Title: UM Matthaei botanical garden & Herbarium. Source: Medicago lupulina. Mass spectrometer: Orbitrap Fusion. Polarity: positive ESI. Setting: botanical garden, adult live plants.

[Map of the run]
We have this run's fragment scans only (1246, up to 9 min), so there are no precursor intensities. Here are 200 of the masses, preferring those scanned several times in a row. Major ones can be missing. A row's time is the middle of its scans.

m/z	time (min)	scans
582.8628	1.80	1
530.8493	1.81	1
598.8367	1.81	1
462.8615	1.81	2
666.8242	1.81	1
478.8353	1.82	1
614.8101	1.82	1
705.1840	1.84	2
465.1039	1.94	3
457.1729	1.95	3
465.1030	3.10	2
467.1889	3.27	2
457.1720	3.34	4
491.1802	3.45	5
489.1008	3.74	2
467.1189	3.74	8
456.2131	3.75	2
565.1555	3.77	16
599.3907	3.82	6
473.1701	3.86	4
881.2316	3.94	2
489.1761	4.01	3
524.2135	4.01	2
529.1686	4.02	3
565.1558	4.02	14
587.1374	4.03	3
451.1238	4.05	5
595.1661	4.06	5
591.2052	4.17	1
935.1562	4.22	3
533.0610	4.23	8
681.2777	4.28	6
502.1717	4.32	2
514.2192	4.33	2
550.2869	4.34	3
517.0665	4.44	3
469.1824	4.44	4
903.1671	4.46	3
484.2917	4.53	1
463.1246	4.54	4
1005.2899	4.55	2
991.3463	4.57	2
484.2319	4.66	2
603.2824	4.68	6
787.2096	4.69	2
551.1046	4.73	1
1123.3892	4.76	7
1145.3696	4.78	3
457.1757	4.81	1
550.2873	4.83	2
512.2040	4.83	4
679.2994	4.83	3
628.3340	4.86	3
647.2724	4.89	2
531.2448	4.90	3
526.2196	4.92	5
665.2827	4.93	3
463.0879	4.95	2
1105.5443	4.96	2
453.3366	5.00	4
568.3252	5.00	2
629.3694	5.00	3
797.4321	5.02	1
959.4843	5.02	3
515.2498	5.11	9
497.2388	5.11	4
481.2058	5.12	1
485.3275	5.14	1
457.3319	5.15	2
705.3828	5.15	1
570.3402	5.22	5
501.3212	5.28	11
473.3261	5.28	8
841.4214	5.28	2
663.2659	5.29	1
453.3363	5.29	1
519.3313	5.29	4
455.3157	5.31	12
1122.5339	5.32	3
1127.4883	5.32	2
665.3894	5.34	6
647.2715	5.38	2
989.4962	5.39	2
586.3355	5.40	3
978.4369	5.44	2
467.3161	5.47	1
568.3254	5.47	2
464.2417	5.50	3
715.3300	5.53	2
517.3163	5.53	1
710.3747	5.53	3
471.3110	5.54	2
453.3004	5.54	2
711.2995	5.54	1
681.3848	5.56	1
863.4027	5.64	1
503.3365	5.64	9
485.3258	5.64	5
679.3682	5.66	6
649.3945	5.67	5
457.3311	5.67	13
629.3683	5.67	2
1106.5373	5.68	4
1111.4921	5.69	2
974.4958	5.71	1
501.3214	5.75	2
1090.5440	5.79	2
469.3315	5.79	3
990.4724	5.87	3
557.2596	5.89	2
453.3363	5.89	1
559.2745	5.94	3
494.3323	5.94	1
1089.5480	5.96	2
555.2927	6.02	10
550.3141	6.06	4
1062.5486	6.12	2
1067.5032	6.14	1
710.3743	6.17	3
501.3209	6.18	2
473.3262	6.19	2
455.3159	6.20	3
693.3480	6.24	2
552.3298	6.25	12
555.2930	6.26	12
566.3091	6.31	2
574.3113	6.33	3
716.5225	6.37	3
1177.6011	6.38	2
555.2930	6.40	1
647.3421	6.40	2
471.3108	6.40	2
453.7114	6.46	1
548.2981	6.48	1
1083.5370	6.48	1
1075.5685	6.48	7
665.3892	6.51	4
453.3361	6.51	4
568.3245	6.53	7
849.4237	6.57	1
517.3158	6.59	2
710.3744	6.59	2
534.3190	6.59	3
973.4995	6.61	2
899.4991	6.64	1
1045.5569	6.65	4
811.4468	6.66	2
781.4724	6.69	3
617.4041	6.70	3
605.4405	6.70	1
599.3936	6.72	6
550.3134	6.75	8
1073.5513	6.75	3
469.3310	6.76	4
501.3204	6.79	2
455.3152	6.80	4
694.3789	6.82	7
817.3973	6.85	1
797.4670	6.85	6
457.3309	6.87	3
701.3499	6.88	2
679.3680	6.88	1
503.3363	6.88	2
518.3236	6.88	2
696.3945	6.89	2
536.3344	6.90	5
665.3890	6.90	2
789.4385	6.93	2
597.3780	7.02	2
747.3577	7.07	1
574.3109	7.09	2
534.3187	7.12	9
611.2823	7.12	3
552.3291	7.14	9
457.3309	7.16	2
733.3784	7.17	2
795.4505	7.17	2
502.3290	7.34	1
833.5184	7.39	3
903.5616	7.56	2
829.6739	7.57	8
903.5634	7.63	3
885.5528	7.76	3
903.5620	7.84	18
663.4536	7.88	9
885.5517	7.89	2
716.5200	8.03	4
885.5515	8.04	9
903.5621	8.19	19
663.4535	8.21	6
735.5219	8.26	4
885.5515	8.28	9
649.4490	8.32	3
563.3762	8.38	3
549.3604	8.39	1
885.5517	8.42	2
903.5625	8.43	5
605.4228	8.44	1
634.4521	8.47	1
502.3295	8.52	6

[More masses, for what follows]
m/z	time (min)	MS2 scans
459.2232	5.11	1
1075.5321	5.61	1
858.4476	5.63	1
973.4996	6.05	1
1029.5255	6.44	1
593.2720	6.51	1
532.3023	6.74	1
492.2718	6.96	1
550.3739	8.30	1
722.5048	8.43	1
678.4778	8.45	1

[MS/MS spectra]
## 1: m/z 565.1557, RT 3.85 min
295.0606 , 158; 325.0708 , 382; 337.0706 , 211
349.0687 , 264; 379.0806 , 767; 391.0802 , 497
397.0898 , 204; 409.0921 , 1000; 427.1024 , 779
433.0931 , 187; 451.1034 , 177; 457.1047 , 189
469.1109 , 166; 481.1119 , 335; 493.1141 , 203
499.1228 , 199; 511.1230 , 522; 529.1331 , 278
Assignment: Neutral formula C26H28O14 ([M+H]+); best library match Isoschaftoside, SMILES O=c1cc(-c2ccc(O)cc2)oc2c(C3OC(CO)C(O)C(O)C3O)c(O)c(C3OCC(O)C(O)C3O)c(O)c12. The isomer Schaftoside (O=c1cc(-c2ccc(O)cc2)oc2c(C3OCC(O)C(O)C3O)c(O)c(C3OC(CO)C(O)C(O)C3O)c(O)c12) fits about as well. Belongs to Phenylpropanoids and polyketides > Flavonoids.
Fragment ions:
  m/z 529.1331 C26H25O12+
  m/z 511.1230 C26H23O11+
  m/z 499.1228 C25H23O11+
  m/z 493.1141 C26H21O10+
  m/z 481.1119 C25H21O10+
  m/z 451.1034 C24H19O9+
  m/z 433.0931 C24H17O8+
  m/z 427.1024 C22H19O9+
  m/z 337.0706 C19H13O6+
  m/z 325.0708 C18H13O6+
  m/z 295.0606 C17H11O5+

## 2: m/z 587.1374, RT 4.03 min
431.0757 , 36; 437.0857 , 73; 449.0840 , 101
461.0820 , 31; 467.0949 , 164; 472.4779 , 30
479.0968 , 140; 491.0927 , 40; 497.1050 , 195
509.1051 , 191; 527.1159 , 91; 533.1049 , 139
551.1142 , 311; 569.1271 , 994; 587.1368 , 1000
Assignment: Level 3: C26H28O14 | [M+Na]+ | Schaftoside or isomer | O=c1cc(-c2ccc(O)cc2)oc2c(C3OCC(O)C(O)C3O)c(O)c(C3OC(CO)C(O)C(O)C3O)c(O)c12 Ambiguous: Isoschaftoside (O=c1cc(-c2ccc(O)cc2)oc2c(C3OC(CO)C(O)C(O)C3O)c(O)c(C3OCC(O)C(O)C3O)c(O)c12) fits too. (Phenylpropanoids and polyketides / Flavonoids).
Fragment ions:
  m/z 587.1368 C26H28NaO14+ (precursor)
  m/z 569.1271 C26H26NaO13+
  m/z 527.1159 C24H24NaO12+
  m/z 509.1051 C24H22NaO11+
  m/z 497.1050 C23H22NaO11+
  m/z 467.0949 C22H20NaO10+
  m/z 449.0840 C22H18NaO9+
  m/z 431.0757 C24H15O8+

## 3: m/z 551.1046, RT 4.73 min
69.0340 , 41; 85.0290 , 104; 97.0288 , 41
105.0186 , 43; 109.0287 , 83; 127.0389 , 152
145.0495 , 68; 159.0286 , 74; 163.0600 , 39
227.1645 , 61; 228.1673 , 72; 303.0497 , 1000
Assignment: Putatively Quercetin 3-O-malonylglucoside (C24H22O15, [M+H]+): c1(O)cc(O)c2c(=O)c(OC3OC(COC(=O)CC(=O)O)C(O)C(O)C3O)c(-c3ccc(O)c(O)c3)oc2c1 A positional isomer or stereoisomer could give the same spectrum. (Phenylpropanoids and polyketides > Flavonoids).
Fragment ions:
  m/z 303.0497 C15H11O7+
  m/z 159.0286 C6H7O5+
  m/z 145.0495 C6H9O4+
  m/z 127.0389 C6H7O3+
  m/z 109.0287 C6H5O2+
  m/z 105.0186 C3H5O4+
  m/z 97.0288 C5H5O2+
  m/z 85.0290 C4H5O2+
  m/z 69.0340 C4H5O+

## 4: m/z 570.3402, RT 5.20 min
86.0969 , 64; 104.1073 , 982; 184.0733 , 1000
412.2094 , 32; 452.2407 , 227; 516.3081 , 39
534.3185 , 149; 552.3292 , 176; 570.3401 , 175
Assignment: Tentatively the lipid LPC 18:1;O3 (C26H52NO10P, [M+H]+).
Fragment ions:
  m/z 570.3401 C26H53NO10P+ (precursor)
  m/z 552.3292 C26H51NO9P+
  m/z 534.3185 C26H49NO8P+
  m/z 452.2407 C20H39NO8P+
  m/z 184.0733 C5H15NO4P+
  m/z 104.1073 C5H14NO+
  m/z 86.0969 C5H12N+

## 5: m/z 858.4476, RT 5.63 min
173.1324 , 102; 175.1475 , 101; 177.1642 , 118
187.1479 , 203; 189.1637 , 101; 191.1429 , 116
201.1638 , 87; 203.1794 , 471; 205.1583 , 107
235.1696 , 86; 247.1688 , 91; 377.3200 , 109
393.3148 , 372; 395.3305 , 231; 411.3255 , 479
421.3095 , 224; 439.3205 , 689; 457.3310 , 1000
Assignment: [M+NH4]+ of C42H64O17; a weak lead is CC1(C)CCC2(C(=O)OC3OC(CO)C(O)C(O)C3O)CCC3(C)C(=CCC4C5(C)CC(O)C(OC6OC(C(=O)O)C(O)C(O)C6O)C(C)(C(=O)O)C5CCC43C)C2C1 or something close to it.
Fragment ions:
  m/z 457.3310 C29H45O4+
  m/z 439.3205 C29H43O3+
  m/z 421.3095 C29H41O2+
  m/z 411.3255 C28H43O2+
  m/z 395.3305 C28H43O+
  m/z 393.3148 C28H41O+
  m/z 377.3200 C28H41+
  m/z 247.1688 C16H23O2+
  m/z 235.1696 C15H23O2+
  m/z 205.1583 C14H21O+
  m/z 203.1794 C15H23+
  m/z 201.1638 C15H21+
  m/z 191.1429 C13H19O+
  m/z 189.1637 C14H21+
  m/z 187.1479 C14H19+
  m/z 177.1642 C13H21+
  m/z 175.1475 C13H19+
  m/z 173.1324 C13H17+

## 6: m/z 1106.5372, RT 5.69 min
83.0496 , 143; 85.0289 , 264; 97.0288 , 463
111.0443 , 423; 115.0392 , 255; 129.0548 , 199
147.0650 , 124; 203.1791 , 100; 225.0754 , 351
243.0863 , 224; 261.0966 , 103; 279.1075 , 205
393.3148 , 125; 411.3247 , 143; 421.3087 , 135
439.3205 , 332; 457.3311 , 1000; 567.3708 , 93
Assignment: C52H80O24, seen as [M+NH4]+. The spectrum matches 3-GluA-28-Xyl(1-4)Rha(1-2)Ara Medicagenic acid (NMR), CC1OC(OC2C(OC(=O)C34CCC(C)(C)CC3C3=CCC5C6(C)CC(O)C(OC7OC(C(=O)O)C(O)C(O)C7O)C(C)(C(=O)O)C6CCC5(C)C3(C)CC4)OCC(O)C2O)C(O)C(O)C1OC1OCC(O)C(O)C1O (MSI level 2). No standard was run, so an isomer is possible. (Lipids and lipid-like molecules / Prenol lipids).
Fragment ions:
  m/z 457.3311 C29H45O4+
  m/z 439.3205 C29H43O3+
  m/z 421.3087 C29H41O2+
  m/z 411.3247 C28H43O2+
  m/z 393.3148 C28H41O+
  m/z 279.1075 C11H19O8+
  m/z 261.0966 C11H17O7+
  m/z 243.0863 C11H15O6+
  m/z 225.0754 C11H13O5+
  m/z 203.1791 C15H23+
  m/z 147.0650 C6H11O4+
  m/z 129.0548 C6H9O3+
  m/z 115.0392 C5H7O3+
  m/z 111.0443 C6H7O2+
  m/z 97.0288 C5H5O2+
  m/z 85.0289 C4H5O2+
  m/z 83.0496 C5H7O+

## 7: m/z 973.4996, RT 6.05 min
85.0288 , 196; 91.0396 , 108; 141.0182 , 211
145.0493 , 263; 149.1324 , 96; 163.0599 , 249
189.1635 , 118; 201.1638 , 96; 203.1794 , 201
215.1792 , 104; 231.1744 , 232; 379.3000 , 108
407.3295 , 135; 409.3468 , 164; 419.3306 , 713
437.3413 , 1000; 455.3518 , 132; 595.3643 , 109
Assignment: [M+H]+ of C48H76O20; a weak lead is CC1(COC2OC(CO)C(O)C(O)C2O)CC(=O)C2(C)CCC3(C)C(=CCC4C5(C)CCC(OC6OC(C(=O)O)C(O)C(O)C6OC6OC(CO)C(O)C(O)C6O)C(C)(CO)C5CCC43C)C2C1 or something close to it.
Fragment ions:
  m/z 595.3643 C36H51O7+
  m/z 455.3518 C30H47O3+
  m/z 437.3413 C30H45O2+
  m/z 419.3306 C30H43O+
  m/z 409.3468 C29H45O+
  m/z 407.3295 C29H43O+
  m/z 379.3000 C27H39O+
  m/z 231.1744 C16H23O+
  m/z 215.1792 C16H23+
  m/z 203.1794 C15H23+
  m/z 201.1638 C15H21+
  m/z 189.1635 C14H21+
  m/z 163.0599 C6H11O5+
  m/z 149.1324 C11H17+
  m/z 145.0493 C6H9O4+
  m/z 141.0182 C6H5O4+
  m/z 91.0396 C3H7O3+
  m/z 85.0288 C4H5O2+

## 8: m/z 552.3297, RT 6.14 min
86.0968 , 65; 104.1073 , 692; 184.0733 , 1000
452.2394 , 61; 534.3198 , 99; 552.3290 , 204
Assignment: Tentatively the lipid LPC 18:2;O2 (C26H50NO9P, [M+H]+).
Fragment ions:
  m/z 552.3290 C26H51NO9P+ (precursor)
  m/z 534.3198 C26H49NO8P+
  m/z 452.2394 C20H39NO8P+
  m/z 184.0733 C5H15NO4P+
  m/z 104.1073 C5H14NO+
  m/z 86.0968 C5H12N+

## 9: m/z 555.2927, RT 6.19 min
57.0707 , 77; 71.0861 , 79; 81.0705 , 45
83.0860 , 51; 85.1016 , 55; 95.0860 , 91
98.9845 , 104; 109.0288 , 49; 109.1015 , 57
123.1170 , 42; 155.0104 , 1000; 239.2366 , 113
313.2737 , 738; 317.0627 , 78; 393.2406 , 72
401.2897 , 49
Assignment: Probably LPI 16:0, C25H49O12P, as [M+H-H2O]+.
Fragment ions:
  m/z 401.2897 C22H41O6+
  m/z 393.2406 C19H38O6P+
  m/z 317.0627 C9H18O10P+
  m/z 313.2737 C19H37O3+
  m/z 239.2366 C16H31O+
  m/z 155.0104 C3H8O5P+
  m/z 123.1170 C9H15+
  m/z 109.1015 C8H13+
  m/z 109.0288 C6H5O2+
  m/z 98.9845 H4O4P+
  m/z 95.0860 C7H11+
  m/z 85.1016 C6H13+
  m/z 83.0860 C6H11+
  m/z 81.0705 C6H9+
  m/z 71.0861 C5H11+
  m/z 57.0707 C4H9+

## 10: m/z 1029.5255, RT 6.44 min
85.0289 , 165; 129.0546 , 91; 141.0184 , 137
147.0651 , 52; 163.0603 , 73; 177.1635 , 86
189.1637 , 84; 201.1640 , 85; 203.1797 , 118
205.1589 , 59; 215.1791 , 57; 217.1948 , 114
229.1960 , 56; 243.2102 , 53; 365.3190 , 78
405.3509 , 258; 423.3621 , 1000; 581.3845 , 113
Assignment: [M+H]+ of C51H80O21; probably Pisumsaponin I, CC1OC(OC2C(OC3C(OC4CCC5(C)C(CCC6(C)C5CC=C5C7CC(C)(C)CC(OC(=O)CC(=O)O)C7(C)CCC56C)C4(C)CO)OC(C(=O)O)C(O)C3O)OC(CO)C(O)C2O)C(O)C(O)C1O or a near isomer. Class: Prenol lipids.
Fragment ions:
  m/z 581.3845 C36H53O6+
  m/z 423.3621 C30H47O+
  m/z 405.3509 C30H45+
  m/z 365.3190 C27H41+
  m/z 243.2102 C18H27+
  m/z 229.1960 C17H25+
  m/z 217.1948 C16H25+
  m/z 215.1791 C16H23+
  m/z 205.1589 C14H21O+
  m/z 203.1797 C15H23+
  m/z 201.1640 C15H21+
  m/z 189.1637 C14H21+
  m/z 177.1635 C13H21+
  m/z 163.0603 C6H11O5+
  m/z 147.0651 C6H11O4+
  m/z 141.0184 C6H5O4+
  m/z 129.0546 C6H9O3+
  m/z 85.0289 C4H5O2+
Ranked candidates for C51H80O21 [M+H]+:
  8% Pisumsaponin I, CC1OC(OC2C(OC3C(OC4CCC5(C)C(CCC6(C)C5CC=C5C7CC(C)(C)CC(OC(=O)CC(=O)O)C7(C)CCC56C)C4(C)CO)OC(C(=O)O)C(O)C3O)OC(CO)C(O)C2O)C(O)C(O)C1O
  6% 3-(4'O-Malonyl)Rha(1-2)Gal(1-2)GluA-Soyasaponenol B( NMR), CC1OC(OC2C(OC3C(OC4CCC5(C)C(CCC6(C)C5CC=C5C7CC(C)(C)CC(O)C7(C)CCC56C)C4(C)CO)OC(C(=O)O)C(O)C3O)OC(CO)C(O)C2O)C(O)C(O)C1OC(=O)CC(=O)O
  86% none of these

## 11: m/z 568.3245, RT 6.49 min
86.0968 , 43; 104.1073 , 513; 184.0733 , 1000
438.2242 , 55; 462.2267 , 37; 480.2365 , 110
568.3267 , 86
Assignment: Tentatively the lipid PC 18:1;O2 (C26H50NO10P, [M+H]+).
Fragment ions:
  m/z 568.3267 C26H51NO10P+ (precursor)
  m/z 480.2365 C21H39NO9P+
  m/z 438.2242 C19H37NO8P+
  m/z 184.0733 C5H15NO4P+
  m/z 104.1073 C5H14NO+
  m/z 86.0968 C5H12N+

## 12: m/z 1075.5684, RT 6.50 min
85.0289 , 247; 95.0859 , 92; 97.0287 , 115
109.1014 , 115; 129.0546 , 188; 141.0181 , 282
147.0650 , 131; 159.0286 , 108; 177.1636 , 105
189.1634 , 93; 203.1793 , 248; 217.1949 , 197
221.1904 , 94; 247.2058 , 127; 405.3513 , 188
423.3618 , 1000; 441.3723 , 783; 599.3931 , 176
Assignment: [M+H]+ of C53H86O22; probably CC1OC(OC2CC(C)(C)CC3C4=CCC5C6(C)CCC(OC7OC(C(=O)O)C(O)C(O)C7OC7OC(CO)C(O)C(O)C7OC7OCC(O)C(O)C7O)C(C)(CO)C6CCC5(C)C4(C)CCC23C)C(O)C(O)C1O or a near isomer.
Fragment ions:
  m/z 599.3931 C36H55O7+
  m/z 441.3723 C30H49O2+
  m/z 423.3618 C30H47O+
  m/z 405.3513 C30H45+
  m/z 247.2058 C17H27O+
  m/z 221.1904 C15H25O+
  m/z 217.1949 C16H25+
  m/z 203.1793 C15H23+
  m/z 189.1634 C14H21+
  m/z 177.1636 C13H21+
  m/z 159.0286 C6H7O5+
  m/z 147.0650 C6H11O4+
  m/z 141.0181 C6H5O4+
  m/z 129.0546 C6H9O3+
  m/z 109.1014 C8H13+
  m/z 97.0287 C5H5O2+
  m/z 95.0859 C7H11+
  m/z 85.0289 C4H5O2+

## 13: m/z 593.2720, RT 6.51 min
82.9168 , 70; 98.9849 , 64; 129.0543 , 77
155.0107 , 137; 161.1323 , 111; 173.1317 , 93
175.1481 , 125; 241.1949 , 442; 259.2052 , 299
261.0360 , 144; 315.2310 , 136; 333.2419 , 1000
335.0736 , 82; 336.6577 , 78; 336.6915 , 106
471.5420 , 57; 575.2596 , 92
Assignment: Probably LPI 18:4, C27H45O12P, as [M+H]+.
Fragment ions:
  m/z 575.2596 C27H44O11P+
  m/z 335.0736 C9H20O11P+
  m/z 333.2419 C21H33O3+
  m/z 315.2310 C21H31O2+
  m/z 259.2052 C18H27O+
  m/z 241.1949 C18H25+
  m/z 175.1481 C13H19+
  m/z 161.1323 C12H17+
  m/z 155.0107 C3H8O5P+
  m/z 129.0543 C6H9O3+
  m/z 98.9849 H4O4P+

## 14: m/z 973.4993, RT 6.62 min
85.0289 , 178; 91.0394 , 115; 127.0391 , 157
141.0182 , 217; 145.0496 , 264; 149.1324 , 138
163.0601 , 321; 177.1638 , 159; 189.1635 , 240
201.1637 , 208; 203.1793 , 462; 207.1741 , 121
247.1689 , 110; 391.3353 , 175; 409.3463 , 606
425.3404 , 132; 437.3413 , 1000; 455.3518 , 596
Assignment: [M+H]+ of C48H76O20; a weak lead is CC1(C)CCC2(C(=O)OC3OC(CO)C(O)C(O)C3O)CCC3(C)C(=CCC4C5(C)CCC(OC6OC(CO)C(O)C(OC7OC(C(=O)O)C(O)C(O)C7O)C6O)C(C)(CO)C5CCC43C)C2C1 or something close to it. Class: Prenol lipids.
Fragment ions:
  m/z 455.3518 C30H47O3+
  m/z 437.3413 C30H45O2+
  m/z 425.3404 C29H45O2+
  m/z 409.3463 C29H45O+
  m/z 391.3353 C29H43+
  m/z 247.1689 C16H23O2+
  m/z 207.1741 C14H23O+
  m/z 203.1793 C15H23+
  m/z 201.1637 C15H21+
  m/z 189.1635 C14H21+
  m/z 177.1638 C13H21+
  m/z 163.0601 C6H11O5+
  m/z 149.1324 C11H17+
  m/z 145.0496 C6H9O4+
  m/z 141.0182 C6H5O4+
  m/z 127.0391 C6H7O3+
  m/z 91.0394 C3H7O3+
  m/z 85.0289 C4H5O2+

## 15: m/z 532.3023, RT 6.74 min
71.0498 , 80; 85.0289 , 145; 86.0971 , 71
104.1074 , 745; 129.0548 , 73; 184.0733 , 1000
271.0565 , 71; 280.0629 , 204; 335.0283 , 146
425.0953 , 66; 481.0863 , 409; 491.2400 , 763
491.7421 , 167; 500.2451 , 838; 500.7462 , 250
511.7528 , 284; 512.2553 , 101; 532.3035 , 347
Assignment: Probably PC 18:3, C26H46NO8P, as [M+H]+. Some main peaks are unassigned, so the spectrum may be mixed.

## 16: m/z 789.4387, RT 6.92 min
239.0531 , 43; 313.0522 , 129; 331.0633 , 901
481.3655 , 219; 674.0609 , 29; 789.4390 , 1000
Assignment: [M+Na]+ of C41H66O13; probably Soyasaponin IV, CC1(C)CC(O)C2(C)CCC3(C)C(=CCC4C5(C)CCC(OC6OC(C(=O)O)C(O)C(O)C6OC6OCC(O)C(O)C6O)C(C)(CO)C5CCC43C)C2C1 or a near isomer.
Fragment ions:
  m/z 789.4390 C41H66NaO13+ (precursor)
  m/z 481.3655 C30H50NaO3+
  m/z 331.0633 C11H16NaO10+
  m/z 313.0522 C11H14NaO9+
  m/z 239.0531 C9H12NaO6+
Ranked candidates for C41H66O13 [M+Na]+:
  23% Soyasaponin IV, CC1(C)CC(O)C2(C)CCC3(C)C(=CCC4C5(C)CCC(OC6OC(C(=O)O)C(O)C(O)C6OC6OCC(O)C(O)C6O)C(C)(CO)C5CCC43C)C2C1
  77% none of these

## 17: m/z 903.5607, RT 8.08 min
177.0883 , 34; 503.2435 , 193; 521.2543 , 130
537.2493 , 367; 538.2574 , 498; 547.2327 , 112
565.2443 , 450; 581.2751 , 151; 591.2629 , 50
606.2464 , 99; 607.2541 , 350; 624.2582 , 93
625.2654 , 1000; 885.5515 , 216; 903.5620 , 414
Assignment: [M+H]+ of C55H74N4O7; a weak lead is C=Cc1c(C)c2cc3nc(c4c5nc(cc6[nH]c(cc1[nH]2)c(C)c6CC)C(C)=C5C(=O)OC4(O)C(=O)OC)C(CCC(=O)OCC=C(C)CCCC(C)CCCC(C)CCCC(C)C)C3C or something close to it. Class: Tetrapyrroles and derivatives.
Fragment ions:
  m/z 903.5620 C55H75N4O7+ (precursor)
  m/z 885.5515 C55H73N4O6+
  m/z 625.2654 C35H37N4O7+
  m/z 607.2541 C35H35N4O6+
  m/z 591.2629 C35H35N4O5+
  m/z 581.2751 C34H37N4O5+
  m/z 565.2443 C33H33N4O5+
  m/z 537.2493 C32H33N4O4+

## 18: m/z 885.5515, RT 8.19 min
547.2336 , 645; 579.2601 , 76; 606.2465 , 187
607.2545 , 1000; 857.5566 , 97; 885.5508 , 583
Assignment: [M+H]+ of C55H72N4O6; a weak lead is Pheophytin-b, C=Cc1c(C)c2cc3nc(c4c5[nH]c(cc6nc(cc1[nH]2)C(C=O)=C6CC)c(C)c5C(=O)C4C(=O)OC)C(CCC(=O)OCC=C(C)CCCC(C)CCCC(C)CCCC(C)C)C3C or something close to it. Class: Tetrapyrroles and derivatives.
Fragment ions:
  m/z 885.5508 C55H73N4O6+ (precursor)
  m/z 857.5566 C54H73N4O5+
  m/z 607.2545 C35H35N4O6+
  m/z 606.2465 C35H34N4O6+•
  m/z 579.2601 C34H35N4O5+
  m/z 547.2336 C33H31N4O4+

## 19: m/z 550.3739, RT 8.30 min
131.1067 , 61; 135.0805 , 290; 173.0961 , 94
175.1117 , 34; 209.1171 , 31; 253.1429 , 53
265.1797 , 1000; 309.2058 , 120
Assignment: [M+NH4]+ of C31H48O7; best candidate, uncertain: CCCCOCCOCC(O)COc1ccc(C(C)(C)c2ccc(OCC(O)COCCCC)cc2)cc1. Class: Benzene and substituted derivatives.
Fragment ions:
  m/z 309.2058 C18H29O4+
  m/z 265.1797 C16H25O3+
  m/z 253.1429 C14H21O4+
  m/z 173.0961 C12H13O+
  m/z 135.0805 C9H11O+
  m/z 131.1067 C7H15O2+
Ranked candidates for C31H48O7 [M+NH4]+:
  65% CCCCOCCOCC(O)COc1ccc(C(C)(C)c2ccc(OCC(O)COCCCC)cc2)cc1
  3% CC(C)COCCOCC(O)COc1ccc(C(C)(C)c2ccc(OCC(O)COCC(C)C)cc2)cc1 (in silico)
  32% none of these

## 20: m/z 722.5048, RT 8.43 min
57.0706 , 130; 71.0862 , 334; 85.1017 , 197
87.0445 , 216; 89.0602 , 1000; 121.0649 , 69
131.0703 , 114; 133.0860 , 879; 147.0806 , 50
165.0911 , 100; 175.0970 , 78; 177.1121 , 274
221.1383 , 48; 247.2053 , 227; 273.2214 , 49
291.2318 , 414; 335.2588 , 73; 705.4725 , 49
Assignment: [M+NH4]+ of C37H68O12; a weak lead is CCCCCCCCCc1ccc(OCCOCCOCCOCCOCCOCCOCCOCCOCCOCCOCCO)cc1 or something close to it. Class: Phenol ethers.
Fragment ions:
  m/z 335.2588 C21H35O3+
  m/z 291.2318 C19H31O2+
  m/z 273.2214 C19H29O+
  m/z 247.2053 C17H27O+
  m/z 221.1383 C10H21O5+
  m/z 177.1121 C8H17O4+
  m/z 175.0970 C8H15O4+
  m/z 165.0911 C10H13O2+
  m/z 147.0806 C10H11O+
  m/z 133.0860 C6H13O3+
  m/z 131.0703 C6H11O3+
  m/z 121.0649 C8H9O+
  m/z 89.0602 C4H9O2+
  m/z 87.0445 C4H7O2+
  m/z 85.1017 C6H13+
  m/z 71.0862 C5H11+
  m/z 57.0706 C4H9+
Ranked candidates for C37H68O12 [M+NH4]+:
  37% CCCCCCCCCc1ccc(OCCOCCOCCOCCOCCOCCOCCOCCOCCOCCOCCO)cc1
  11% CCCCCCC(C)(C)c1ccc(OCCOCCOCCOCCOCCOCCOCCOCCOCCOCCOCCO)cc1
  6% CCC(C)CCC(CC)c1ccc(OCCOCCOCCOCCOCCOCCOCCOCCOCCOCCOCCO)cc1
  46% none of these

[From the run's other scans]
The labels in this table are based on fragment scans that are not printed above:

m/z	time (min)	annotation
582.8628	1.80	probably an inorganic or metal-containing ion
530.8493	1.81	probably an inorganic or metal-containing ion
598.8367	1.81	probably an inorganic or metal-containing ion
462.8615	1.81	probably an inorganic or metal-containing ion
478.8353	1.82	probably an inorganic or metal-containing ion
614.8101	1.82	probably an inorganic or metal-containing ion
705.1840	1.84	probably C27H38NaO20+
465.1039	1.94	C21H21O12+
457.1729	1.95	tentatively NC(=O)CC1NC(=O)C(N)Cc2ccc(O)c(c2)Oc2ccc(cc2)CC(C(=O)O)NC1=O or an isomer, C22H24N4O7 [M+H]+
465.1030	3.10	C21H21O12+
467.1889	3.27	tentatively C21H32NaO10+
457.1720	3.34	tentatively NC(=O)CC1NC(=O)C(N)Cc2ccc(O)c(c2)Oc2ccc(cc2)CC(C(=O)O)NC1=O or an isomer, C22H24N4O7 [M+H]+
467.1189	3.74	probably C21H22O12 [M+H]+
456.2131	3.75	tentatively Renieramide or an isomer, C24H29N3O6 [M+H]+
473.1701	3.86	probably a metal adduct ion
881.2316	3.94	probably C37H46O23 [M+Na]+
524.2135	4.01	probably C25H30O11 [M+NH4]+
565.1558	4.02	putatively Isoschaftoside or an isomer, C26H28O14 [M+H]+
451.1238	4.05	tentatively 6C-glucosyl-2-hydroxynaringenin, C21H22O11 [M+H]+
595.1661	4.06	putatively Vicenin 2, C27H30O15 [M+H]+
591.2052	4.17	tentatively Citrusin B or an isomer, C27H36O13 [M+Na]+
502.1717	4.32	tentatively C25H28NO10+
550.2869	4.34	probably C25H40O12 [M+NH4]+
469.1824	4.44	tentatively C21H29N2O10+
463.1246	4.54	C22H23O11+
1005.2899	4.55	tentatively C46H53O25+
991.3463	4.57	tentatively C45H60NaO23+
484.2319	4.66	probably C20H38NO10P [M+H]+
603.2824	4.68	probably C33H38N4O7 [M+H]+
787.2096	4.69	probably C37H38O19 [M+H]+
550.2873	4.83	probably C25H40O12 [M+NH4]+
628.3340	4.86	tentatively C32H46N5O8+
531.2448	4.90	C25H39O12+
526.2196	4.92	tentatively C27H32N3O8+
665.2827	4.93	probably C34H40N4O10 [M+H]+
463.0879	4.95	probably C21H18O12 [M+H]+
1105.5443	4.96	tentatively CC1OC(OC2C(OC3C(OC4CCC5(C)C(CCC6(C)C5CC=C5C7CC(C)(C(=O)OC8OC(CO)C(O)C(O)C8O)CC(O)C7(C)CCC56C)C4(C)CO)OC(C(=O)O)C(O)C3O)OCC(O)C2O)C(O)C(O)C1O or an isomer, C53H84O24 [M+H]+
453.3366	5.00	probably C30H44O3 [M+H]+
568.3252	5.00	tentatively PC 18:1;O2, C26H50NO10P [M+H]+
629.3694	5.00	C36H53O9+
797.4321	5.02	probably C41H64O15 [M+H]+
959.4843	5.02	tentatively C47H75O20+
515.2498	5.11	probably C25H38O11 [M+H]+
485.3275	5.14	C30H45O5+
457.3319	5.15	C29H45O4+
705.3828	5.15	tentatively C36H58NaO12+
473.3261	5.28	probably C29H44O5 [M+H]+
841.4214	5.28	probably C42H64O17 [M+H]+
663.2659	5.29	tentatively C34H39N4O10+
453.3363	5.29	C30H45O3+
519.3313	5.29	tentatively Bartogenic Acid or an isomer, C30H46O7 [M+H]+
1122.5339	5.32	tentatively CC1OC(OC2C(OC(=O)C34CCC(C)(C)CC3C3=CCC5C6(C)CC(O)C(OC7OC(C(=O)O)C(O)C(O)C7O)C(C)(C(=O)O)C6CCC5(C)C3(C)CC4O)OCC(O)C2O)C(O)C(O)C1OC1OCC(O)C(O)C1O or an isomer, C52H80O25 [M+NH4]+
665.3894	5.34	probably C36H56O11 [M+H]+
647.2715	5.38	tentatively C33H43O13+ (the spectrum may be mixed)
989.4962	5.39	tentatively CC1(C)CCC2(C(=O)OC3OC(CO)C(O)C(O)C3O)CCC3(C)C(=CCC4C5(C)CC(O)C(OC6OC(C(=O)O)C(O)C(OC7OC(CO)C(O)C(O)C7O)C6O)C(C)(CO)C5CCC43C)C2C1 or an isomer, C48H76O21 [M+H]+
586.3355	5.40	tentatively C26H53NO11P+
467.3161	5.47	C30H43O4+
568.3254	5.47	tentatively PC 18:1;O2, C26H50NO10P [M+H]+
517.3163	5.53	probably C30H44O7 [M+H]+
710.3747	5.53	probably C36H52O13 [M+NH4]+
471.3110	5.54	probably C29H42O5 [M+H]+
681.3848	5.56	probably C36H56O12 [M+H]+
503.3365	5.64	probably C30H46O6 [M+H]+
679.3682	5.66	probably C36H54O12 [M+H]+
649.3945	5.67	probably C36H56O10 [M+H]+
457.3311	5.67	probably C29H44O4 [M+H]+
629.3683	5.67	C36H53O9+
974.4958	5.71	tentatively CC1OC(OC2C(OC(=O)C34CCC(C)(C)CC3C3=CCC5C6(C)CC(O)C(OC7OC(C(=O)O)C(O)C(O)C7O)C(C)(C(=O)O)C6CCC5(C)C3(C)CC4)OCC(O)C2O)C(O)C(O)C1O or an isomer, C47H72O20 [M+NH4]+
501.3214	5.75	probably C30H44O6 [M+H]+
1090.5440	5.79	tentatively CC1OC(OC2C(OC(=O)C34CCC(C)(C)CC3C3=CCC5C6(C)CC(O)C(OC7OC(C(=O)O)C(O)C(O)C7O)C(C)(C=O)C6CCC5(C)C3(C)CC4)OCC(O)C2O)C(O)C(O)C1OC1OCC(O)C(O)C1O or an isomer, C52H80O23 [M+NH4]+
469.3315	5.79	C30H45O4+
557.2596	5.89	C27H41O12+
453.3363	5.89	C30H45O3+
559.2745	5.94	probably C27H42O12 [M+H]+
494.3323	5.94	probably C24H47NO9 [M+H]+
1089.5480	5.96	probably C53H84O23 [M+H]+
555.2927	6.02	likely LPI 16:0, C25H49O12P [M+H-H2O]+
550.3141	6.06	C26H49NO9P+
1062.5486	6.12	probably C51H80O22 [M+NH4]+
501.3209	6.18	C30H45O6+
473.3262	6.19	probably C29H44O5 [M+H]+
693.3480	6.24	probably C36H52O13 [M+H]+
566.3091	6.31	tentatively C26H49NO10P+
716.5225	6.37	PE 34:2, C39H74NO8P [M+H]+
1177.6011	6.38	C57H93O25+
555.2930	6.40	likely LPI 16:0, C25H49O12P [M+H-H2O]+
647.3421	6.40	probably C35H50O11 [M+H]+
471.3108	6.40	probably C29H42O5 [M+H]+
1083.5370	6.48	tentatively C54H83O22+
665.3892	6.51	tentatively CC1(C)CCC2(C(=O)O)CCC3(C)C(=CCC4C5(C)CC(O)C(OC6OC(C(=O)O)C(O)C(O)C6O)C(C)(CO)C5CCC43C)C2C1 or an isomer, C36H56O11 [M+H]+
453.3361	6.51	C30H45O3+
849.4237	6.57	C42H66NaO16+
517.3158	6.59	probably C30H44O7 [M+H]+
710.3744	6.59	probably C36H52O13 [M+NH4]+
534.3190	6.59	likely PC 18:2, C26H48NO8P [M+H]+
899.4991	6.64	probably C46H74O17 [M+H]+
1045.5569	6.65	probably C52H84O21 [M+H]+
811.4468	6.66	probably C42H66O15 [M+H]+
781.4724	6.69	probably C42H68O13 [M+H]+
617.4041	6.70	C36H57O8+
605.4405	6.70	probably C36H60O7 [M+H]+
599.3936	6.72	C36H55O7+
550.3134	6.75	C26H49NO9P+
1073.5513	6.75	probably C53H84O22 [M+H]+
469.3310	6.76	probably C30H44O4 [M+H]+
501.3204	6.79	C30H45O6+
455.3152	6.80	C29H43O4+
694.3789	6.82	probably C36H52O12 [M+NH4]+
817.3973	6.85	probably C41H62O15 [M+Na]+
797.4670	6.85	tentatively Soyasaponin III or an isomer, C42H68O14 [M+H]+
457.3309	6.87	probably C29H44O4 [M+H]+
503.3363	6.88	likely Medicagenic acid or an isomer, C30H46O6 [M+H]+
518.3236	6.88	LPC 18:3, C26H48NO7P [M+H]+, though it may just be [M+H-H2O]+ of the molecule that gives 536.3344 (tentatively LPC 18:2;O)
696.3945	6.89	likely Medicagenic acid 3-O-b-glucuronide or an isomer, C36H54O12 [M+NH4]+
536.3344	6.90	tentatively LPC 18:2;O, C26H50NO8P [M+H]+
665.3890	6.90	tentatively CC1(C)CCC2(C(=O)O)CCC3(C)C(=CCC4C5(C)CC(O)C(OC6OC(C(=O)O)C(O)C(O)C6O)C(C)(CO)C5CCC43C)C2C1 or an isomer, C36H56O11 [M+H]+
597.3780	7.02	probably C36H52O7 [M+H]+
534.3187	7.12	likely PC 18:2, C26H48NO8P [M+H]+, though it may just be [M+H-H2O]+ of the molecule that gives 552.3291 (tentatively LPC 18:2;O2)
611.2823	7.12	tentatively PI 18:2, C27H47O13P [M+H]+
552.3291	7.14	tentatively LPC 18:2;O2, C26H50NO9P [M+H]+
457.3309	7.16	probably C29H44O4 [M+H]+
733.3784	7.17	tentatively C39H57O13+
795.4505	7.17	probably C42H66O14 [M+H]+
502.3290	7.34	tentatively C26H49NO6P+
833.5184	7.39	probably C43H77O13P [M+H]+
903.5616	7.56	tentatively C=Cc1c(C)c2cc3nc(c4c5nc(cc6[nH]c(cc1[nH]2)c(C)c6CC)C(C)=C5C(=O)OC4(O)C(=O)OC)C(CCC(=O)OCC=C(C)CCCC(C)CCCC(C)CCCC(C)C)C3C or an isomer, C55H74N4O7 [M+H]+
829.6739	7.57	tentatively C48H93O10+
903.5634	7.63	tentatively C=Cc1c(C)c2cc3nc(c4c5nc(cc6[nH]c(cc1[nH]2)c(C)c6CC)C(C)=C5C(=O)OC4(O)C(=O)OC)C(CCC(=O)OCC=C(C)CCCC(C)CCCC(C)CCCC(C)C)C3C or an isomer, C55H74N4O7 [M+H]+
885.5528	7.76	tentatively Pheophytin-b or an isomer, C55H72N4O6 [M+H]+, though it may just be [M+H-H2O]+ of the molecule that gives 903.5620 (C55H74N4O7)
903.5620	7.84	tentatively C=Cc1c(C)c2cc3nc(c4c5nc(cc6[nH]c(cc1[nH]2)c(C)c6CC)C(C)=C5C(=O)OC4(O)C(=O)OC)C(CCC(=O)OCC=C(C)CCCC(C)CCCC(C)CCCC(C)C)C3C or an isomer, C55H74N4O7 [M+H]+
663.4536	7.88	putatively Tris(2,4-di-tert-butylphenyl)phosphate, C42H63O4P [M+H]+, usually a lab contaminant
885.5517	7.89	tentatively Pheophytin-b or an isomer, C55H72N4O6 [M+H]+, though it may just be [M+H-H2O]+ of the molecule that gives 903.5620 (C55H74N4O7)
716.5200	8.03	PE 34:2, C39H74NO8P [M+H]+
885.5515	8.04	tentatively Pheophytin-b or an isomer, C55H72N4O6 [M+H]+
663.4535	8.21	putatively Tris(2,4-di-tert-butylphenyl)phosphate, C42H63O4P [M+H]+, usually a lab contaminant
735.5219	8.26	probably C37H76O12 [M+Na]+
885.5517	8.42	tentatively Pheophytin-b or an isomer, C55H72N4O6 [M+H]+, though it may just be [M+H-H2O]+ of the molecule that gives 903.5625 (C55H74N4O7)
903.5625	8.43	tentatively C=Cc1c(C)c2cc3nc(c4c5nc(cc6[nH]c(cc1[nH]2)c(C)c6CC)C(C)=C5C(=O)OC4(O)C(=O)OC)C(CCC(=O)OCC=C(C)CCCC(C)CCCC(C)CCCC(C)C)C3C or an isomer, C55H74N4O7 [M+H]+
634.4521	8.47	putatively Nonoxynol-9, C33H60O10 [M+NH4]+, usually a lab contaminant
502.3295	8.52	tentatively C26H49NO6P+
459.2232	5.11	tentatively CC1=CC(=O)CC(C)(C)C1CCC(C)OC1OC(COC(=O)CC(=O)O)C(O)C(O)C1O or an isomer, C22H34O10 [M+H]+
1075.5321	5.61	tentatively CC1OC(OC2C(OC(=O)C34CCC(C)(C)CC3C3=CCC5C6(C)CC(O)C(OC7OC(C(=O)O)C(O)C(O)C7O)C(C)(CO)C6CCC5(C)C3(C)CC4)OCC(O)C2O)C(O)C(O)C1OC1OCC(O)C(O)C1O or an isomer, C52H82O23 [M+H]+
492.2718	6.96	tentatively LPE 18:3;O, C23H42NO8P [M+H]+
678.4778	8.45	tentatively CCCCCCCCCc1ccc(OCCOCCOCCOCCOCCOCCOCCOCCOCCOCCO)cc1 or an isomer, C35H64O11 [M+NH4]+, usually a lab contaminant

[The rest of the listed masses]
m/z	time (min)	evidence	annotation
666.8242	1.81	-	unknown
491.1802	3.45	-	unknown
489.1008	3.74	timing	probably [M+Na]+ of the molecule that gives 467.1189 (C21H22O12)
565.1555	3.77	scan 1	putatively Isoschaftoside or an isomer, C26H28O14 [M+H]+
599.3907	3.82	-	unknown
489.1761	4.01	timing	probably [M+H-H2O]+ of the molecule that gives 524.2135 (C25H30O11)
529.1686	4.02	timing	probably [M+Na]+ of the molecule that gives 524.2135 (C25H30O11)
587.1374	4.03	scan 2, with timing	tentatively Schaftoside or an isomer, C26H28O14 [M+Na]+, though it may just be [M+Na]+ of the molecule that gives 565.1558 (putatively Isoschaftoside or an isomer)
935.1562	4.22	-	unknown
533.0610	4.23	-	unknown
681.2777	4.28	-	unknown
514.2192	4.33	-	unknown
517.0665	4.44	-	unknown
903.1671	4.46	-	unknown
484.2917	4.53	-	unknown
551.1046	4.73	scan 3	putatively Quercetin 3-O-malonylglucoside or an isomer, C24H22O15 [M+H]+
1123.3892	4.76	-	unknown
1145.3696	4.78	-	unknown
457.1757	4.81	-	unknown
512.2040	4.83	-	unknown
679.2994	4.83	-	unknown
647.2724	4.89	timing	probably [M+H-H2O]+ of the molecule that gives 665.2827 (C34H40N4O10)
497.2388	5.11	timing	probably [M+H-H2O]+ of the molecule that gives 515.2498 (C25H38O11)
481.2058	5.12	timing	probably [M+Na]+ of the molecule that gives 459.2232 (C22H34O10)
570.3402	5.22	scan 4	tentatively LPC 18:1;O3, C26H52NO10P [M+H]+
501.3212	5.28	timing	probably [M+H-H2O]+ of the molecule that gives 519.3313 (tentatively Bartogenic Acid or an isomer)
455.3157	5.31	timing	probably [M+H-H2O]+ of the molecule that gives 473.3261 (C29H44O5)
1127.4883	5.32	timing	probably [M+Na]+ of the molecule that gives 1122.5339 (C52H80O25)
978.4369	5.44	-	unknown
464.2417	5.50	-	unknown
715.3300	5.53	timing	probably [M+Na]+ of the molecule that gives 710.3747 (C36H52O13)
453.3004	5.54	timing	probably [M+H-H2O]+ of the molecule that gives 471.3110 (C29H42O5)
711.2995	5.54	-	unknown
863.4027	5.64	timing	probably [M+Na]+ of the molecule that gives 858.4476 (C42H64O17)
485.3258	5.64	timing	probably [M+H-H2O]+ of the molecule that gives 503.3365 (C30H46O6)
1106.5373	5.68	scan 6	putatively 3-GluA-28-Xyl(1-4)Rha(1-2)Ara Medicagenic acid (NMR) or an isomer, C52H80O24 [M+NH4]+
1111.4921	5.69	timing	probably [M+Na]+ of the molecule that gives 1106.5373 (C52H80O24)
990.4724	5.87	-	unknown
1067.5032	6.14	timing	probably [M+Na]+ of the molecule that gives 1062.5486 (C51H80O22)
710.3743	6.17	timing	probably [M+NH4]+ of the molecule that gives 693.3480 (C36H52O13)
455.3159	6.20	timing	probably [M+H-H2O]+ of the molecule that gives 473.3262 (C29H44O5)
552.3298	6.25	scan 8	tentatively LPC 18:2;O2, C26H50NO9P [M+H]+
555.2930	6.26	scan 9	likely LPI 16:0, C25H49O12P [M+H-H2O]+
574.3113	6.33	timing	probably [M+Na]+ of the molecule that gives 552.3298 (tentatively LPC 18:2;O2)
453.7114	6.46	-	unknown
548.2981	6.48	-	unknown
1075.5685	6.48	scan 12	likely CC1OC(OC2CC(C)(C)CC3C4=CCC5C6(C)CCC(OC7OC(C(=O)O)C(O)C(O)C7OC7OC(CO)C(O)C(O)C7OC7OCC(O)C(O)C7O)C(C)(CO)C6CCC5(C)C4(C)CCC23C)C(O)C(O)C1O or an isomer, C53H86O22 [M+H]+
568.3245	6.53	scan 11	tentatively PC 18:1;O2, C26H50NO10P [M+H]+
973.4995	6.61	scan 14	tentatively CC1(C)CCC2(C(=O)OC3OC(CO)C(O)C(O)C3O)CCC3(C)C(=CCC4C5(C)CCC(OC6OC(CO)C(O)C(OC7OC(C(=O)O)C(O)C(O)C7O)C6O)C(C)(CO)C5CCC43C)C2C1 or an isomer, C48H76O20 [M+H]+
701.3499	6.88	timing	probably [M+Na]+ of the molecule that gives 696.3945 (likely Medicagenic acid 3-O-b-glucuronide or an isomer)
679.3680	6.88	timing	probably [M+H]+ of the molecule that gives 696.3945 (likely Medicagenic acid 3-O-b-glucuronide or an isomer)
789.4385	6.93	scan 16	likely Soyasaponin IV or an isomer, C41H66O13 [M+Na]+
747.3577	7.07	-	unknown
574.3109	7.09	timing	probably [M+Na]+ of the molecule that gives 552.3291 (tentatively LPC 18:2;O2)
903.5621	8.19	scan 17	tentatively C=Cc1c(C)c2cc3nc(c4c5nc(cc6[nH]c(cc1[nH]2)c(C)c6CC)C(C)=C5C(=O)OC4(O)C(=O)OC)C(CCC(=O)OCC=C(C)CCCC(C)CCCC(C)CCCC(C)C)C3C or an isomer, C55H74N4O7 [M+H]+
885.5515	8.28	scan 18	tentatively Pheophytin-b or an isomer, C55H72N4O6 [M+H]+
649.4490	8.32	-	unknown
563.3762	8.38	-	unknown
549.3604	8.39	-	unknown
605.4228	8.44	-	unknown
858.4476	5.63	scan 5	tentatively CC1(C)CCC2(C(=O)OC3OC(CO)C(O)C(O)C3O)CCC3(C)C(=CCC4C5(C)CC(O)C(OC6OC(C(=O)O)C(O)C(O)C6O)C(C)(C(=O)O)C5CCC43C)C2C1 or an isomer, C42H64O17 [M+NH4]+
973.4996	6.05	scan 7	tentatively CC1(COC2OC(CO)C(O)C(O)C2O)CC(=O)C2(C)CCC3(C)C(=CCC4C5(C)CCC(OC6OC(C(=O)O)C(O)C(O)C6OC6OC(CO)C(O)C(O)C6O)C(C)(CO)C5CCC43C)C2C1 or an isomer, C48H76O20 [M+H]+
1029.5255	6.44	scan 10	likely Pisumsaponin I or an isomer, C51H80O21 [M+H]+
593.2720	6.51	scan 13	likely LPI 18:4, C27H45O12P [M+H]+
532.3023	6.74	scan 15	likely PC 18:3, C26H46NO8P [M+H]+ (the spectrum may be mixed)
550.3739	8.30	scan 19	tentatively CCCCOCCOCC(O)COc1ccc(C(C)(C)c2ccc(OCC(O)COCCCC)cc2)cc1, C31H48O7 [M+NH4]+, usually a lab contaminant
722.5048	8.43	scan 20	tentatively CCCCCCCCCc1ccc(OCCOCCOCCOCCOCCOCCOCCOCCOCCOCCOCCO)cc1 or an isomer, C37H68O12 [M+NH4]+, usually a lab contaminant

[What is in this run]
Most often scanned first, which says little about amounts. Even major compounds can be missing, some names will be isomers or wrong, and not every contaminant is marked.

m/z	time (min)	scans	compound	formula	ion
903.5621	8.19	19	tentatively C=Cc1c(C)c2cc3nc(c4c5nc(cc6[nH]c(cc1[nH]2)c(C)c6CC)C(C)=C5C(=O)OC4(O)C(=O)OC)C(CCC(=O)OCC=C(C)CCCC(C)CCCC(C)CCCC(C)C)C3C or an isomer	C55H74N4O7	[M+H]+
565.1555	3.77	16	putatively Isoschaftoside or an isomer	C26H28O14	[M+H]+
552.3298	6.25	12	tentatively LPC 18:2;O2	C26H50NO9P	[M+H]+
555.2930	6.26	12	likely LPI 16:0	C25H49O12P	[M+H-H2O]+
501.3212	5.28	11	tentatively Bartogenic Acid or an isomer	C30H46O7	probably [M+H-H2O]+
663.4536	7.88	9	putatively Tris(2,4-di-tert-butylphenyl)phosphate, usually a lab contaminant	C42H63O4P	[M+H]+
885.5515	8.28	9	tentatively Pheophytin-b or an isomer	C55H72N4O6	[M+H]+
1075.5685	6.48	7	likely CC1OC(OC2CC(C)(C)CC3C4=CCC5C6(C)CCC(OC7OC(C(=O)O)C(O)C(O)C7OC7OC(CO)C(O)C(O)C7OC7OCC(O)C(O)C7O)C(C)(CO)C6CCC5(C)C4(C)CCC23C)C(O)C(O)C1O or an isomer	C53H86O22	[M+H]+
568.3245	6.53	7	tentatively PC 18:1;O2	C26H50NO10P	[M+H]+
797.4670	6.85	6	tentatively Soyasaponin III or an isomer	C42H68O14	[M+H]+
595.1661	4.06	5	putatively Vicenin 2	C27H30O15	[M+H]+
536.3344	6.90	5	tentatively LPC 18:2;O	C26H50NO8P	[M+H]+
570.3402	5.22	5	tentatively LPC 18:1;O3	C26H52NO10P	[M+H]+
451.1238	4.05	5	tentatively 6C-glucosyl-2-hydroxynaringenin	C21H22O11	[M+H]+
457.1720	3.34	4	tentatively NC(=O)CC1NC(=O)C(N)Cc2ccc(O)c(c2)Oc2ccc(cc2)CC(C(=O)O)NC1=O or an isomer	C22H24N4O7	[M+H]+
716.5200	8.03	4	PE 34:2	C39H74NO8P	[M+H]+
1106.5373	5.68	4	putatively 3-GluA-28-Xyl(1-4)Rha(1-2)Ara Medicagenic acid (NMR) or an isomer	C52H80O24	[M+NH4]+
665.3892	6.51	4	tentatively CC1(C)CCC2(C(=O)O)CCC3(C)C(=CCC4C5(C)CC(O)C(OC6OC(C(=O)O)C(O)C(O)C6O)C(C)(CO)C5CCC43C)C2C1 or an isomer	C36H56O11	[M+H]+
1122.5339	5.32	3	tentatively CC1OC(OC2C(OC(=O)C34CCC(C)(C)CC3C3=CCC5C6(C)CC(O)C(OC7OC(C(=O)O)C(O)C(O)C7O)C(C)(C(=O)O)C6CCC5(C)C3(C)CC4O)OCC(O)C2O)C(O)C(O)C1OC1OCC(O)C(O)C1O or an isomer	C52H80O25	[M+NH4]+
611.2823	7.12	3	tentatively PI 18:2	C27H47O13P	[M+H]+
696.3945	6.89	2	likely Medicagenic acid 3-O-b-glucuronide or an isomer	C36H54O12	[M+NH4]+
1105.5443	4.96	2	tentatively CC1OC(OC2C(OC3C(OC4CCC5(C)C(CCC6(C)C5CC=C5C7CC(C)(C(=O)OC8OC(CO)C(O)C(O)C8O)CC(O)C7(C)CCC56C)C4(C)CO)OC(C(=O)O)C(O)C3O)OCC(O)C2O)C(O)C(O)C1O or an isomer	C53H84O24	[M+H]+
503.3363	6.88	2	likely Medicagenic acid or an isomer	C30H46O6	[M+H]+
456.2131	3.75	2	tentatively Renieramide or an isomer	C24H29N3O6	[M+H]+
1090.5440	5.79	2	tentatively CC1OC(OC2C(OC(=O)C34CCC(C)(C)CC3C3=CCC5C6(C)CC(O)C(OC7OC(C(=O)O)C(O)C(O)C7O)C(C)(C=O)C6CCC5(C)C3(C)CC4)OCC(O)C2O)C(O)C(O)C1OC1OCC(O)C(O)C1O or an isomer	C52H80O23	[M+NH4]+
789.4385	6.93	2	likely Soyasaponin IV or an isomer	C41H66O13	[M+Na]+
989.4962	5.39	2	tentatively CC1(C)CCC2(C(=O)OC3OC(CO)C(O)C(O)C3O)CCC3(C)C(=CCC4C5(C)CC(O)C(OC6OC(C(=O)O)C(O)C(OC7OC(CO)C(O)C(O)C7O)C6O)C(C)(CO)C5CCC43C)C2C1 or an isomer	C48H76O21	[M+H]+
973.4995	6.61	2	tentatively CC1(C)CCC2(C(=O)OC3OC(CO)C(O)C(O)C3O)CCC3(C)C(=CCC4C5(C)CCC(OC6OC(CO)C(O)C(OC7OC(C(=O)O)C(O)C(O)C7O)C6O)C(C)(CO)C5CCC43C)C2C1 or an isomer	C48H76O20	[M+H]+
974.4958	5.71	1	tentatively CC1OC(OC2C(OC(=O)C34CCC(C)(C)CC3C3=CCC5C6(C)CC(O)C(OC7OC(C(=O)O)C(O)C(O)C7O)C(C)(C(=O)O)C6CCC5(C)C3(C)CC4)OCC(O)C2O)C(O)C(O)C1O or an isomer	C47H72O20	[M+NH4]+
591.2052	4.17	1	tentatively Citrusin B or an isomer	C27H36O13	[M+Na]+
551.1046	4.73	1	putatively Quercetin 3-O-malonylglucoside or an isomer	C24H22O15	[M+H]+
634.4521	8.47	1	putatively Nonoxynol-9, usually a lab contaminant	C33H60O10	[M+NH4]+
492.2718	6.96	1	tentatively LPE 18:3;O	C23H42NO8P	[M+H]+
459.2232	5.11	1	tentatively CC1=CC(=O)CC(C)(C)C1CCC(C)OC1OC(COC(=O)CC(=O)O)C(O)C(O)C1O or an isomer	C22H34O10	[M+H]+
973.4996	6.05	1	tentatively CC1(COC2OC(CO)C(O)C(O)C2O)CC(=O)C2(C)CCC3(C)C(=CCC4C5(C)CCC(OC6OC(C(=O)O)C(O)C(O)C6OC6OC(CO)C(O)C(O)C6O)C(C)(CO)C5CCC43C)C2C1 or an isomer	C48H76O20	[M+H]+
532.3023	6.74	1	likely PC 18:3 (the spectrum may be mixed)	C26H46NO8P	[M+H]+
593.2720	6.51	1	likely LPI 18:4	C27H45O12P	[M+H]+
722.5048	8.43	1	tentatively CCCCCCCCCc1ccc(OCCOCCOCCOCCOCCOCCOCCOCCOCCOCCOCCO)cc1 or an isomer, usually a lab contaminant	C37H68O12	[M+NH4]+
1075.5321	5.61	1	tentatively CC1OC(OC2C(OC(=O)C34CCC(C)(C)CC3C3=CCC5C6(C)CC(O)C(OC7OC(C(=O)O)C(O)C(O)C7O)C(C)(CO)C6CCC5(C)C3(C)CC4)OCC(O)C2O)C(O)C(O)C1OC1OCC(O)C(O)C1O or an isomer	C52H82O23	[M+H]+
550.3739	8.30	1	tentatively CCCCOCCOCC(O)COc1ccc(C(C)(C)c2ccc(OCC(O)COCCCC)cc2)cc1, usually a lab contaminant	C31H48O7	[M+NH4]+
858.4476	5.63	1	tentatively CC1(C)CCC2(C(=O)OC3OC(CO)C(O)C(O)C3O)CCC3(C)C(=CCC4C5(C)CC(O)C(OC6OC(C(=O)O)C(O)C(O)C6O)C(C)(C(=O)O)C5CCC43C)C2C1 or an isomer	C42H64O17	[M+NH4]+
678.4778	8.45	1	tentatively CCCCCCCCCc1ccc(OCCOCCOCCOCCOCCOCCOCCOCCOCCOCCO)cc1 or an isomer, usually a lab contaminant	C35H64O11	[M+NH4]+
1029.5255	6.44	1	likely Pisumsaponin I or an isomer	C51H80O21	[M+H]+